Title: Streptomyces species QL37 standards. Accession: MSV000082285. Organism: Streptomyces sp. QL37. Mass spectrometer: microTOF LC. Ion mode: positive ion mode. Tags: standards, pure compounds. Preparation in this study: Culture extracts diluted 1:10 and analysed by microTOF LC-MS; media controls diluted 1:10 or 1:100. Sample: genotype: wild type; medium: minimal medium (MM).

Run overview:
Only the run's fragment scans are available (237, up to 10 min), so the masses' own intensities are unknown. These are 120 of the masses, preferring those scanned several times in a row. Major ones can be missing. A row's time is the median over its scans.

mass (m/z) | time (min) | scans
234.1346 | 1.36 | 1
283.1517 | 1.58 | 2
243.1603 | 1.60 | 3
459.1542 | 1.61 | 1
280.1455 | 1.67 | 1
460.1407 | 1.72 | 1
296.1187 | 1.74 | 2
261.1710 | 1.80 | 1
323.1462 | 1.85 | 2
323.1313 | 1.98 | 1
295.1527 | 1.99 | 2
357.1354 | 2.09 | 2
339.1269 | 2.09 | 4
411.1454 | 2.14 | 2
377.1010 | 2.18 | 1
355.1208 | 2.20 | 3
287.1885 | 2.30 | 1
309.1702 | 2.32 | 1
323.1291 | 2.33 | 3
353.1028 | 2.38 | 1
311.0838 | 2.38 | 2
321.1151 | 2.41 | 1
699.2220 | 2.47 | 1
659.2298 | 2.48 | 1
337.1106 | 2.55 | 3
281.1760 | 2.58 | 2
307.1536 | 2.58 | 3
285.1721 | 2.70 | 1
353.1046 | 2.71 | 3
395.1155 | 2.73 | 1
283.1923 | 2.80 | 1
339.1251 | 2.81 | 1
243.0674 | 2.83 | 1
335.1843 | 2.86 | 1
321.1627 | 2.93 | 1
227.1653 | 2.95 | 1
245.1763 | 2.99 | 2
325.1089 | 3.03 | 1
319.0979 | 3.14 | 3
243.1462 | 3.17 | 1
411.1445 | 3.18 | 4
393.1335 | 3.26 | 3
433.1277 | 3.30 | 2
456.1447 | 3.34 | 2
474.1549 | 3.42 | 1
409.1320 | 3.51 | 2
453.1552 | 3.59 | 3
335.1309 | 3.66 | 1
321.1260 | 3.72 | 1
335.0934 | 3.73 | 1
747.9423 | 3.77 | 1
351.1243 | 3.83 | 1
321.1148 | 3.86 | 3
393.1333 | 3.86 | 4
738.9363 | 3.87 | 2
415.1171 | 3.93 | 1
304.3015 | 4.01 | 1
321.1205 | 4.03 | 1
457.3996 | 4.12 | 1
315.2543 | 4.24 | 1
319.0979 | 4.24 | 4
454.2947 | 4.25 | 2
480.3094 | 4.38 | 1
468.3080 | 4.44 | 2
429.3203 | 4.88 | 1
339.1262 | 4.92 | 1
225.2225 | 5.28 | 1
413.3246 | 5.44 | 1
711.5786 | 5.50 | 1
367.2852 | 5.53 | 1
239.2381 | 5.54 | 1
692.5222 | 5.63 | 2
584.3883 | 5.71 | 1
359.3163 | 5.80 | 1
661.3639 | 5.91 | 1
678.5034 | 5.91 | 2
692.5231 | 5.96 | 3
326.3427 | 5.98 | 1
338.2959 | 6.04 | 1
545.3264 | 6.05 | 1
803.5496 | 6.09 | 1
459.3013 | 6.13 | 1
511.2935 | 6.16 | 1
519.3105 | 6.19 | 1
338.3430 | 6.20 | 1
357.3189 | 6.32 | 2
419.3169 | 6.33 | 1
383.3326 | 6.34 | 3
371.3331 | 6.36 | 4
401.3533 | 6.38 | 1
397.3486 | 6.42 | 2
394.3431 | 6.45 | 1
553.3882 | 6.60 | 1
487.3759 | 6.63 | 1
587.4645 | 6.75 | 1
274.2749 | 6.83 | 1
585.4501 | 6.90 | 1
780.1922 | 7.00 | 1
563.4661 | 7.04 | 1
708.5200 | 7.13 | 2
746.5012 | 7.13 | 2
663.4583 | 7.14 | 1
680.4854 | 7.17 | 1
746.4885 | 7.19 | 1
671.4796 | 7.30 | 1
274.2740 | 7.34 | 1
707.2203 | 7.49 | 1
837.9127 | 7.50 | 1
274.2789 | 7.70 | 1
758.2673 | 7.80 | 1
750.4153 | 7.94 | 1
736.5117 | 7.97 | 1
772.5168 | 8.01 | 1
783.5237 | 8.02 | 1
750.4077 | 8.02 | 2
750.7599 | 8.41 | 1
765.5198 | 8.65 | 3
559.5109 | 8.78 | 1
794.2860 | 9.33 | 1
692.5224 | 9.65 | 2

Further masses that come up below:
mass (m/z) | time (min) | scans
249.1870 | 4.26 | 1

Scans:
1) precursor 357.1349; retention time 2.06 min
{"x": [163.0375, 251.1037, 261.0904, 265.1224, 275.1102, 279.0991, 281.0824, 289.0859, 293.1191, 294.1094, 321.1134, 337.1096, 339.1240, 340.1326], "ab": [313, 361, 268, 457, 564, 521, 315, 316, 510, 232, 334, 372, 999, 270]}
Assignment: Likely formula C20H20O6 ([M+H]+, ion C20H21O6+). Confidence 0.91.
Chance of each structure for C20H20O6 [M+H]+:
COc1cccc2c1C(c1c(O)ccc3c1C(=O)CC(C)(O)C3)OC2O, p=0.05
COc1cccc2c1C(O)C13C=CC4=C(C(=O)CC(C)(O)C4)C1(O3)C2O, p=0.05
none of these, p=0.90
Assigned peaks:
163.0375 C9H7O3+ (C11H14O3 lost)
251.1037 C17H15O2+ (C3H6O4 lost)
261.0904 C18H13O2+
265.1224 C18H17O2+ (C2H4O4 lost)
279.0991 C18H15O3+ (C2H6O3 lost)
281.0824 C17H13O4+ (C3H8O2 lost)
289.0859 C19H13O3+
293.1191 C19H17O3+ (CH2O2 + H2O lost)
321.1134 C20H17O4+ (2 H2O lost)
339.1240 C20H19O5+ (H2O lost)

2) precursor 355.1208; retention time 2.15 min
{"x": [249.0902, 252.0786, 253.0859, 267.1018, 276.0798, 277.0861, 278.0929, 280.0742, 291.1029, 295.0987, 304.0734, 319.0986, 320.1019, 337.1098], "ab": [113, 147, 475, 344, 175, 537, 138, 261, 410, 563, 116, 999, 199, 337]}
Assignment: Likely formula C20H18O6 ([M+H]+, ion C20H19O6+). Confidence 0.98.
Assigned peaks:
249.0902 C17H13O2+ (C3H6O4 lost)
253.0859 C16H13O3+ (C4H6O3 lost)
267.1018 C17H15O3+ (C3H4O3 lost)
277.0861 C18H13O3+ (C2H6O3 lost)
291.1029 C19H15O3+ (CH2O2 + H2O lost)
295.0987 C18H15O4+ (C2H4O2 lost)
319.0986 C20H15O4+ (2 H2O lost)
337.1098 C20H17O5+ (H2O lost)

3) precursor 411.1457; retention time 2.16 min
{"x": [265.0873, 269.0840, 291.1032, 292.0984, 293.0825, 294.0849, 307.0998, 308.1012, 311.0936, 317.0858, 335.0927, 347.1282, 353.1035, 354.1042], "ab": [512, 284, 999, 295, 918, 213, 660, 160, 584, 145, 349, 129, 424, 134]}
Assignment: Likely formula C23H22O7 ([M+H]+, ion C23H23O7+). Confidence 0.85.
Assigned peaks:
265.0873 C17H13O3+ (C6H10O4 lost)
269.0840 C16H13O4+ (C7H10O3 lost)
291.1032 C19H15O3+ (C4H8O4 lost)
293.0825 C18H13O4+ (C5H10O3 lost)
307.0998 C19H15O4+ (C4H8O3 lost)
311.0936 C18H15O5+ (C5H8O2 lost)
335.0927 C20H15O5+ (C3H8O2 lost)
347.1282 C22H19O4+ (CH2O2 + H2O lost)
353.1035 C20H17O6+ (C3H6O lost)

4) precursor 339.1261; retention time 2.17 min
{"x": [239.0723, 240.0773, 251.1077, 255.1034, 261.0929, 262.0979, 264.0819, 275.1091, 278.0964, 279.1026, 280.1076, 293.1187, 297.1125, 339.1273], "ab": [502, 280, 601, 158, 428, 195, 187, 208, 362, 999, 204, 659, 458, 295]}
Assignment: Comes out with scan 1, and together they fit one molecule, C20H20O6, as [M+H]+ there and [M+H-H2O]+ here. The ion is then C20H19O5+.
Chance of each structure for C20H18O5 [M+H]+:
COc1cccc2c1C1Oc3ccc4c(c3C2O1)C(=O)CC(C)(O)C4, p=0.33
COc1cccc2c1C1OC2C23OC12C=CC1=C3C(=O)CC(C)(O)C1, p=0.08
12-deoxo-12-hydroxy-8-O-methyltetrangomycin, COc1cccc2c1C(=O)c1ccc3c(c1C2O)C(=O)CC(C)(O)C3, p=0.07
none of these, p=0.52
Assigned peaks:
239.0723 C15H11O3+ (C5H8O2 lost)
251.1077 C17H15O2+ (C3H4O3 lost)
255.1034 C16H15O3+ (C4H4O2 lost)
261.0929 C18H13O2+ (C2H6O3 lost)
275.1091 C19H15O2+ (CH2O2 + H2O lost)
279.1026 C18H15O3+ (C2H4O2 lost)
293.1187 C19H17O3+ (CH2O2 lost)
297.1125 C18H17O4+ (C2H2O lost)

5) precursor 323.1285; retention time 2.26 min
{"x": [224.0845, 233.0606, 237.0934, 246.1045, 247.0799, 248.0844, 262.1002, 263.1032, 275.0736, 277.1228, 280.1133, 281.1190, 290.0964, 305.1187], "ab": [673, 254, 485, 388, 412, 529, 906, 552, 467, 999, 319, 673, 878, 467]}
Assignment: Likely formula C20H18O4 ([M+H]+, ion C20H19O4+). Confidence 0.97.
Assigned peaks:
233.0606 C16H9O2+ (C4H10O2 lost)
237.0934 C16H13O2+ (C4H6O2 lost)
277.1228 C19H17O2+ (CH2O2 lost)
281.1190 C18H17O3+ (C2H2O lost)
305.1187 C20H17O3+ (H2O lost)

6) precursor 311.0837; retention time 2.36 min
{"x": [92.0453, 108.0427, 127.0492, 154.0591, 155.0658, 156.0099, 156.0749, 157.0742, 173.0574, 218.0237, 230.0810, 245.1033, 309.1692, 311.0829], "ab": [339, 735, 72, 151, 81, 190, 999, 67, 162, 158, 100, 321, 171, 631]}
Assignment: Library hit: Sulfadimethoxine; C12H14N4O4S; [M+H]+; COc1cc(NS(=O)(=O)c2ccc(N)cc2)nc(OC)n1. Belongs to Benzenoids > Benzene and substituted derivatives.
Assigned peaks:
127.0492 C5H7N2O2+ (C7H8N2O2S lost)
154.0591 C6H8N3O2+ (piece *Nc1cc(OC)nc(OC)n1)
156.0749 C6H10N3O2+ (piece *Nc1cc(OC)nc(OC)n1)
173.0574 C6H9N2O4+ (C6H6N2S lost)
218.0237 C6H8N3O4S+ (piece *S(=O)(=O)Nc1cc(OC)nc(OC)n1)
245.1033 C12H13N4O2+ (H2O2S lost)
311.0829 precursor

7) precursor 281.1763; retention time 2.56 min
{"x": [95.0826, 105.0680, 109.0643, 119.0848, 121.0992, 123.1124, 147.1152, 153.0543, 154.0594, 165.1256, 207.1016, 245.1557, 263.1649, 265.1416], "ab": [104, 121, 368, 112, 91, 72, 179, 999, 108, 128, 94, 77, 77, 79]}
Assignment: Likely formula C16H24O4 ([M+H]+, ion C16H25O4+). Confidence 0.90.
Chance of each structure for C16H24O4 [M+H]+:
Myxostiolide, C=C1CC(CCCCCCC)OC2OC(=O)C(OC)=C12, p=0.15
Fusarester D, CCC(CO)CC(C)C=C(C)c1cc(=O)cc(OC)o1, p=0.07
none of these, p=0.78
Assigned peaks:
105.0680 C8H9+ (C8H16O4 lost)
109.0643 C7H9O+ (C9H16O3 lost)
119.0848 C9H11+ (C7H14O4 lost)
147.1152 C11H15+ (C5H10O4 lost)
153.0543 C8H9O3+ (C8H16O lost)
165.1256 C11H17O+ (C5H8O3 lost)
207.1016 C12H15O3+ (C4H10O lost)
245.1557 C16H21O2+ (2 H2O lost)
263.1649 C16H23O3+ (H2O lost)
265.1416 C15H21O4+ (CH4 lost)

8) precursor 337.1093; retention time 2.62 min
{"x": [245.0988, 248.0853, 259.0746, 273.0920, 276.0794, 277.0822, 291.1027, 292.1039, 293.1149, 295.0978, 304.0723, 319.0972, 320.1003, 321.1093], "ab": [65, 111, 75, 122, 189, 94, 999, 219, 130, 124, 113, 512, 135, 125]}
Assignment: [M+H]+ of C20H16O5. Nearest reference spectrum 3-hydroxy-8-methoxy-3-methyl-2,4-dihydrobenzo[a]anthracene-1,7,12-trione, COc1cccc2c1C(=O)c1ccc3c(c1C2=O)C(=O)CC(C)(O)C3; the fit is partial, so an isomer is as likely.
Assigned peaks:
245.0988 C18H13O+ (C2H4O4 lost)
273.0920 C19H13O2+ (CH2O2 + H2O lost)
291.1027 C19H15O3+ (CH2O2 lost)
293.1149 C19H17O3+ (CO2 lost)
295.0978 C18H15O4+ (C2H2O lost)
319.0972 C20H15O4+ (H2O lost)

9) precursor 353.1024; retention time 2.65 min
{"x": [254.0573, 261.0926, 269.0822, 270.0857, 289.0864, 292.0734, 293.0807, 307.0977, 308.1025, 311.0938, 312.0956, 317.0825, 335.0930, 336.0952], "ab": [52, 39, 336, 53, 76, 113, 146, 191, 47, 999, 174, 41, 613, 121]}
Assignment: C20H16O6, seen as [M+H]+. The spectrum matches 3,6-dihydroxy-8-methoxy-3-methyl-2,4-dihydrobenzo[a]anthracene-1,7,12-trione, COc1cccc2c1C(=O)c1c(O)cc3c(c1C2=O)C(=O)CC(C)(O)C3 (MSI level 2). Regioisomers cannot be ruled out by MS2. Belongs to Phenylpropanoids and polyketides / Angucyclines.
Assigned peaks:
261.0926 C18H13O2+ (C2H4O4 lost)
269.0822 C16H13O4+ (C4H4O2 lost)
289.0864 C19H13O3+ (CH2O2 + H2O lost)
293.0807 C18H13O4+ (C2H4O2 lost)
307.0977 C19H15O4+ (CH2O2 lost)
311.0938 C18H15O5+ (C2H2O lost)
317.0825 C20H13O4+ (2 H2O lost)
335.0930 C20H15O5+ (H2O lost)

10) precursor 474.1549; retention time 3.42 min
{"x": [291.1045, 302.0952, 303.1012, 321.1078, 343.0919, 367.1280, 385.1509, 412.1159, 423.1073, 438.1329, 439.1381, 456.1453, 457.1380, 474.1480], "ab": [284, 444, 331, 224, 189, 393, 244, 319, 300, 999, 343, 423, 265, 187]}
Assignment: [M+H]+ of C27H23NO7; a weak lead is Lugdunomycin, COc1cccc2c1C(O)C13CC(O)CC1(C(=O)NC3=O)C21Oc2cc(C)cc3ccc(O)c1c23 or something close to it. Confidence 0.60.
Chance of each structure for C27H23NO7 [M+H]+:
Lugdunomycin, COc1cccc2c1C(O)C13CC(O)CC1(C(=O)NC3=O)C21Oc2cc(C)cc3ccc(O)c1c23, p=0.39
none of these, p=0.61
Assigned peaks:
303.1012 C20H15O3+ (C7H9NO4 lost)
412.1159 C25H18NO5+ (C2H6O2 lost)
438.1329 C27H20NO5+ (2 H2O lost)
456.1453 C27H22NO6+ (H2O lost)

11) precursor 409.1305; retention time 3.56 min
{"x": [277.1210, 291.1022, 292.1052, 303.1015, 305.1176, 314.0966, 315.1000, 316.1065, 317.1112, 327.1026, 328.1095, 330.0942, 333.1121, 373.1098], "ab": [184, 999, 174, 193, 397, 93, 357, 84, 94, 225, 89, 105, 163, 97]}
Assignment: Likely formula C23H20O7 ([M+H]+, ion C23H21O7+). Confidence 0.80.
Assigned peaks:
277.1210 C19H17O2+ (C4H4O5 lost)
291.1022 C19H15O3+ (C4H6O4 lost)
303.1015 C20H15O3+ (C3H6O4 lost)
305.1176 C20H17O3+ (C3H4O4 lost)
315.1000 C21H15O3+ (C2H6O4 lost)
327.1026 C22H15O3+
333.1121 C21H17O4+ (C2H4O3 lost)
373.1098 C23H17O5+ (2 H2O lost)

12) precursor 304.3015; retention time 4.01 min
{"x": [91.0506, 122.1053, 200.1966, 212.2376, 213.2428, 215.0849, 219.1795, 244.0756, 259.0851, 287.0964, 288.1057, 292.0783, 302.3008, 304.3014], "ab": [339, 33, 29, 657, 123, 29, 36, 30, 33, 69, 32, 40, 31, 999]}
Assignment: [M]+ of C21H38N: Benzododecinium, CCCCCCCCCCCC[N+](C)(C)Cc1ccccc1, or an isomer much like it. Confidence 0.92. Class: Benzene and substituted derivatives.
Assigned peaks:
212.2376 C14H30N+ (C7H8 lost)
304.3014 precursor

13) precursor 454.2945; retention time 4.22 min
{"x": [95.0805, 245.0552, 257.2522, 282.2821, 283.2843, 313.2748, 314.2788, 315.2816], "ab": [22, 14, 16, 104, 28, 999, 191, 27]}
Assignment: lysophosphatidylethanolamine; LPE 16:0; C21H44NO7P; [M+H]+. The spectrum gives chain length, not branching or attachment site.
Assigned peaks:
282.2821 C18H36NO+ (C3H9O6P lost)
313.2748 C19H37O3+ (C2H8NO4P lost)

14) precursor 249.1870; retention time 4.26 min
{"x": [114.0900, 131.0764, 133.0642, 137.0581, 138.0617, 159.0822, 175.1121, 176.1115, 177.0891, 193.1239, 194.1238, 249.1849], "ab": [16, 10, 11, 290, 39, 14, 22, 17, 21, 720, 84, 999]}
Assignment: [M+H]+ of C16H24O2, probably 3',5'-Bis(tert-butyl)-4'-hydroxyacetophenone, CC(=O)c1cc(C(C)(C)C)c(O)c(C(C)(C)C)c1. Confidence 0.86.
Chance of each structure for C16H24O2 [M+H]+:
3',5'-Bis(tert-butyl)-4'-hydroxyacetophenone, CC(=O)c1cc(C(C)(C)C)c(O)c(C(C)(C)C)c1, p=0.86
1-(3,5-dibutyl-4-hydroxyphenyl)ethanone, CCCCc1cc(C(C)=O)cc(CCCC)c1O, p=0.04
none of these, p=0.10
Assigned peaks:
137.0581 C8H9O2+ (C8H16 lost)
193.1239 C12H17O2+ (piece *c1cc(C(C)=O)cc(C(C)(C)C)c1O)
249.1849 precursor

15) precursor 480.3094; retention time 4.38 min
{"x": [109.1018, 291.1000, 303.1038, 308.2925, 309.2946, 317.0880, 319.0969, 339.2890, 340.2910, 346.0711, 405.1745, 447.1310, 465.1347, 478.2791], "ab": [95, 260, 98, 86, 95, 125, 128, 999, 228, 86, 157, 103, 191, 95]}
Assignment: Level 3: LPE 18:1 | C23H46NO7P | [M+H]+.
Assigned peaks:
109.1018 C8H13+
308.2925 C20H38NO+ (C3H9O6P lost)
339.2890 C21H39O3+ (C2H8NO4P lost)

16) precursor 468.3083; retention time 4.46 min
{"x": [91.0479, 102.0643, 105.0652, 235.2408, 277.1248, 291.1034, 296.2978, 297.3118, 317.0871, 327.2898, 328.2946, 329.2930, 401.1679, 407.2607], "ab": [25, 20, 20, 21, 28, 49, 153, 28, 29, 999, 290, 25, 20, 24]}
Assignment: [M+H]+ of LPE 17:0, C22H46NO7P (rule-based lipid annotation). Branching and the place of the chain on the backbone are not determined.
Assigned peaks:
296.2978 C19H38NO+ (C3H9O6P lost)
327.2898 C20H39O3+ (C2H8NO4P lost)

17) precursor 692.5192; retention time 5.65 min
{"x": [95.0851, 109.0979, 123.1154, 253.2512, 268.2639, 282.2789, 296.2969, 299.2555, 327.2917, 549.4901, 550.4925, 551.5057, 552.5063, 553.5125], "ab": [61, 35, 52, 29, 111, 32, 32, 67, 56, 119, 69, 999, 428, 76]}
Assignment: Likely formula C37H74NO8P ([M+H]+, ion C37H75NO8P+). Confidence 0.98. Class: Glycerophospholipids.
Assigned peaks:
95.0851 C7H11+
123.1154 C9H15+
268.2639 C17H34NO+
299.2555 C18H35O3+
549.4901 C35H65O4+
550.4925 C31H69NO4P+ (C6H6O4 lost)
551.5057 C35H67O4+ (C2H8NO4P lost)

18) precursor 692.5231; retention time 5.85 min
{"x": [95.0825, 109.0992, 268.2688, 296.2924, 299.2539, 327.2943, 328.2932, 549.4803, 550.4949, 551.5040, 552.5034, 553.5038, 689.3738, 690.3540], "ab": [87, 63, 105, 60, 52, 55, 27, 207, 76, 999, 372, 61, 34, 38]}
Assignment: Fragments are those of a phosphatidylethanolamine. Mass fits PE 32:0, C37H74NO8P, as [M+H]+.
Assigned peaks:
296.2924 C19H38NO+
550.4949 C31H69NO4P+ (C6H6O4 lost)
551.5040 C35H67O4+ (C2H8NO4P lost)

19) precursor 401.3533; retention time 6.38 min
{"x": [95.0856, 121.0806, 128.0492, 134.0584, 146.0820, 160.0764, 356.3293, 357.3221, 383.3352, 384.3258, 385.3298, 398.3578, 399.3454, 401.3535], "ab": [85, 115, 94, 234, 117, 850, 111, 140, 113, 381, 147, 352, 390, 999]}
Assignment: [M+H]+ of C26H44N2O; a weak lead is 3-[2-(hexadecylamino)ethyl]-1H-indol-5-ol, CCCCCCCCCCCCCCCCNCCc1c[nH]c2ccc(O)cc12 or something close to it. Confidence 0.50. Class: Indoles and derivatives. This scan alone may not settle the call.
Assigned peaks:
95.0856 C7H11+
128.0492 C9H6N+
134.0584 C8H8NO+
160.0764 C10H10NO+
356.3293 C25H42N+ (CH3NO lost)
357.3221 C24H41N2+ (C2H4O lost)
384.3258 C26H42NO+ (NH3 lost)
401.3535 precursor

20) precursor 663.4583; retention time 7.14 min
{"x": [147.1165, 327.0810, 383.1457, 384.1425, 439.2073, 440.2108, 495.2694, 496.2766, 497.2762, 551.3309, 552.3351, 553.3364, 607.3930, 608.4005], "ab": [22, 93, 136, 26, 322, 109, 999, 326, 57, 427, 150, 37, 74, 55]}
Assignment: C42H63O4P, seen as [M+H]+. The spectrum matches Tris(2,4-di-tert-butylphenyl)phosphate, CC(C)(C)c1ccc(OP(=O)(Oc2ccc(C(C)(C)C)cc2C(C)(C)C)Oc2ccc(C(C)(C)C)cc2C(C)(C)C)c(C(C)(C)C)c1 (MSI level 2).
Assigned peaks:
439.2073 C26H32O4P+
495.2694 C30H40O4P+ (C12H24 lost)
497.2762 C30H42O4P+ (C12H22 lost)
551.3309 C34H48O4P+ (C8H16 lost)
607.3930 C38H56O4P+ (C4H8 lost)

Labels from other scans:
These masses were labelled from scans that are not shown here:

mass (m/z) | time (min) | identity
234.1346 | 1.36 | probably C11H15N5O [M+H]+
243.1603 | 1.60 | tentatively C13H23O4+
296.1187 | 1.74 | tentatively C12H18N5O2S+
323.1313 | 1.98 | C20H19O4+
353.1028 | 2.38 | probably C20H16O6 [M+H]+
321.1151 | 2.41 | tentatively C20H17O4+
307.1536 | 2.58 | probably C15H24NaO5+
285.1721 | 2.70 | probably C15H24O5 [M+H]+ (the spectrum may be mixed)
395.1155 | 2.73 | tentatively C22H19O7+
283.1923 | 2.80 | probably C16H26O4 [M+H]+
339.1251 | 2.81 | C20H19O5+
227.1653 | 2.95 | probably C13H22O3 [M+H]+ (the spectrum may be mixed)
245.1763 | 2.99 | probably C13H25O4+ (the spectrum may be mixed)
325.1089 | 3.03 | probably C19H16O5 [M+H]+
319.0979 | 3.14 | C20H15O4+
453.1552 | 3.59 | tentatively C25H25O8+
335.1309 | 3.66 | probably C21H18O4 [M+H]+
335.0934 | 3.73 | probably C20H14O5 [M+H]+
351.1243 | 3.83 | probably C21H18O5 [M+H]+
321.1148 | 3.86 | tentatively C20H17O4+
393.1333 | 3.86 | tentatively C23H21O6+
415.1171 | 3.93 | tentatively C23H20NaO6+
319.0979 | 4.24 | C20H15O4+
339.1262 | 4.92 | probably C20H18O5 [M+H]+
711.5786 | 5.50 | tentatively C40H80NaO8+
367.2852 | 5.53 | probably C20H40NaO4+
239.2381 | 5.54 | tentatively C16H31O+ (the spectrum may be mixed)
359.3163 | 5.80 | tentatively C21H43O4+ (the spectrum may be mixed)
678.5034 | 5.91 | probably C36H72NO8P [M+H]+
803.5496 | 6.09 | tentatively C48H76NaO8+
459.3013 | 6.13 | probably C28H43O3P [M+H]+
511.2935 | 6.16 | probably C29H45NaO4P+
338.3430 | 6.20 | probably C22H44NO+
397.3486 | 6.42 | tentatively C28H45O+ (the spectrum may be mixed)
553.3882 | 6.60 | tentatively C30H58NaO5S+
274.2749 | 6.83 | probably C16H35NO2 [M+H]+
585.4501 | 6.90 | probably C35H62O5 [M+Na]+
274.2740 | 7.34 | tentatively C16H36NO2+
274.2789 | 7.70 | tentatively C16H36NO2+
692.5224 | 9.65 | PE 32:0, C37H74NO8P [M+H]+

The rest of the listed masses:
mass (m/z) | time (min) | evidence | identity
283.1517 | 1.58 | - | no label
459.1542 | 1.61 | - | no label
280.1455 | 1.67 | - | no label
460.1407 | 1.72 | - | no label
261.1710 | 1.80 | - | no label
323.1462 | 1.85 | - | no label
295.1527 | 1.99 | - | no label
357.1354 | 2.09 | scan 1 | probably C20H20O6 [M+H]+
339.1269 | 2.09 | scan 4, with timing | probably [M+H-H2O]+ of the molecule that gives 357.1354 (C20H20O6)
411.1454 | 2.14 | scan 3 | probably C23H22O7 [M+H]+
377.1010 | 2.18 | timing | probably [M+Na]+ of the molecule that gives 355.1208 (C20H18O6)
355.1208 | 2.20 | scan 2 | probably C20H18O6 [M+H]+
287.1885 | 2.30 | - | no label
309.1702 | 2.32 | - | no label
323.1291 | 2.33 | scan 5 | probably C20H18O4 [M+H]+
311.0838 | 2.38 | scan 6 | putatively Sulfadimethoxine, C12H14N4O4S [M+H]+, often an added standard
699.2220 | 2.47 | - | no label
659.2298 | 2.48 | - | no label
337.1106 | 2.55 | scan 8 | tentatively 3-hydroxy-8-methoxy-3-methyl-2,4-dihydrobenzo[a]anthracene-1,7,12-trione or an isomer, C20H16O5 [M+H]+
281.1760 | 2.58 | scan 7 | probably C16H24O4 [M+H]+
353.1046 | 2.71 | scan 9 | putatively 3,6-dihydroxy-8-methoxy-3-methyl-2,4-dihydrobenzo[a]anthracene-1,7,12-trione, C20H16O6 [M+H]+
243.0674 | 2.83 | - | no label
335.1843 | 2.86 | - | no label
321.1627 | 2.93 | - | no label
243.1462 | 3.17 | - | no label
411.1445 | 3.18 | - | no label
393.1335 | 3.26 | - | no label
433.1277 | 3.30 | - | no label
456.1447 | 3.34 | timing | probably [M+H-H2O]+ of the molecule that gives 474.1549 (tentatively Lugdunomycin or an isomer)
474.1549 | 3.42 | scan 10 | tentatively Lugdunomycin or an isomer, C27H23NO7 [M+H]+
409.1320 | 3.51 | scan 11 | probably C23H20O7 [M+H]+
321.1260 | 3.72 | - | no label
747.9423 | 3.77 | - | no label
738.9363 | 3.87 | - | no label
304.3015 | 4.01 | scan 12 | Benzododecinium or an isomer, C21H38N [M]+, usually a lab contaminant
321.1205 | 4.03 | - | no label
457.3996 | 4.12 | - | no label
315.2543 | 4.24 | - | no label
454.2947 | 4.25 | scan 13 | LPE 16:0, C21H44NO7P [M+H]+
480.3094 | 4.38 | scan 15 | LPE 18:1, C23H46NO7P [M+H]+
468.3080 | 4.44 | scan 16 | LPE 17:0, C22H46NO7P [M+H]+
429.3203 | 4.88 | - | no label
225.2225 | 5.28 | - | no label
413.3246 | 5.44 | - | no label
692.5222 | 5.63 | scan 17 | probably C37H74NO8P [M+H]+
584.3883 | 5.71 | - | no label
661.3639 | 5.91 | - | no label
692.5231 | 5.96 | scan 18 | PE 32:0, C37H74NO8P [M+H]+
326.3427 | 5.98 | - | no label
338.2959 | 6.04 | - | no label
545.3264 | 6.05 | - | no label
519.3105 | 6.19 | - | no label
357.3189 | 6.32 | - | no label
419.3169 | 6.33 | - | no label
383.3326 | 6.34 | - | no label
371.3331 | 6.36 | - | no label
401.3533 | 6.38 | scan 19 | tentatively 3-[2-(hexadecylamino)ethyl]-1H-indol-5-ol or an isomer, C26H44N2O [M+H]+
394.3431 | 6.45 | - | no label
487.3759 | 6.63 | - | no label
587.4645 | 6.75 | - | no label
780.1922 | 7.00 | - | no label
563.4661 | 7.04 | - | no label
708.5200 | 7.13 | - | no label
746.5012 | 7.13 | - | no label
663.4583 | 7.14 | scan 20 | putatively Tris(2,4-di-tert-butylphenyl)phosphate, C42H63O4P [M+H]+, usually a lab contaminant
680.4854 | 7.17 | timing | probably [M+NH4]+ of the molecule that gives 663.4583 (putatively Tris(2,4-di-tert-butylphenyl)phosphate), usually a lab contaminant
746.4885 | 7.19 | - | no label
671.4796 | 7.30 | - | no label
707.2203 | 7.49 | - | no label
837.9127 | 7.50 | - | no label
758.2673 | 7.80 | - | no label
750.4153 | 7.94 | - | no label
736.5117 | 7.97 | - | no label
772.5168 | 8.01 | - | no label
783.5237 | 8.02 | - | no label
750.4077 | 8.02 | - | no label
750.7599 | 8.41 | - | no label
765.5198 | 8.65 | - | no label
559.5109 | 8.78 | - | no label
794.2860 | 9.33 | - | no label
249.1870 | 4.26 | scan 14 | likely 3',5'-Bis(tert-butyl)-4'-hydroxyacetophenone, C16H24O2 [M+H]+, usually a lab contaminant

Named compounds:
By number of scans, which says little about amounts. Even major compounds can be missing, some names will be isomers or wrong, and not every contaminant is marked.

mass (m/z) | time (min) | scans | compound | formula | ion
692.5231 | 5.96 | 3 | PE 32:0 | C37H74NO8P | [M+H]+
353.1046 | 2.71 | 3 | putatively 3,6-dihydroxy-8-methoxy-3-methyl-2,4-dihydrobenzo[a]anthracene-1,7,12-trione | C20H16O6 | [M+H]+
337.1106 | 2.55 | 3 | tentatively 3-hydroxy-8-methoxy-3-methyl-2,4-dihydrobenzo[a]anthracene-1,7,12-trione or an isomer | C20H16O5 | [M+H]+
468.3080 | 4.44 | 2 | LPE 17:0 | C22H46NO7P | [M+H]+
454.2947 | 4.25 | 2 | LPE 16:0 | C21H44NO7P | [M+H]+
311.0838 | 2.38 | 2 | putatively Sulfadimethoxine, often an added standard | C12H14N4O4S | [M+H]+
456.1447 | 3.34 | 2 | tentatively Lugdunomycin or an isomer | C27H23NO7 | probably [M+H-H2O]+
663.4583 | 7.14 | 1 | putatively Tris(2,4-di-tert-butylphenyl)phosphate, usually a lab contaminant | C42H63O4P | [M+H]+
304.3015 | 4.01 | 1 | Benzododecinium or an isomer, usually a lab contaminant | C21H38N | [M]+
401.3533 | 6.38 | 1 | tentatively 3-[2-(hexadecylamino)ethyl]-1H-indol-5-ol or an isomer | C26H44N2O | [M+H]+
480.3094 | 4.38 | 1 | LPE 18:1 | C23H46NO7P | [M+H]+
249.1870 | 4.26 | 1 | likely 3',5'-Bis(tert-butyl)-4'-hydroxyacetophenone, usually a lab contaminant | C16H24O2 | [M+H]+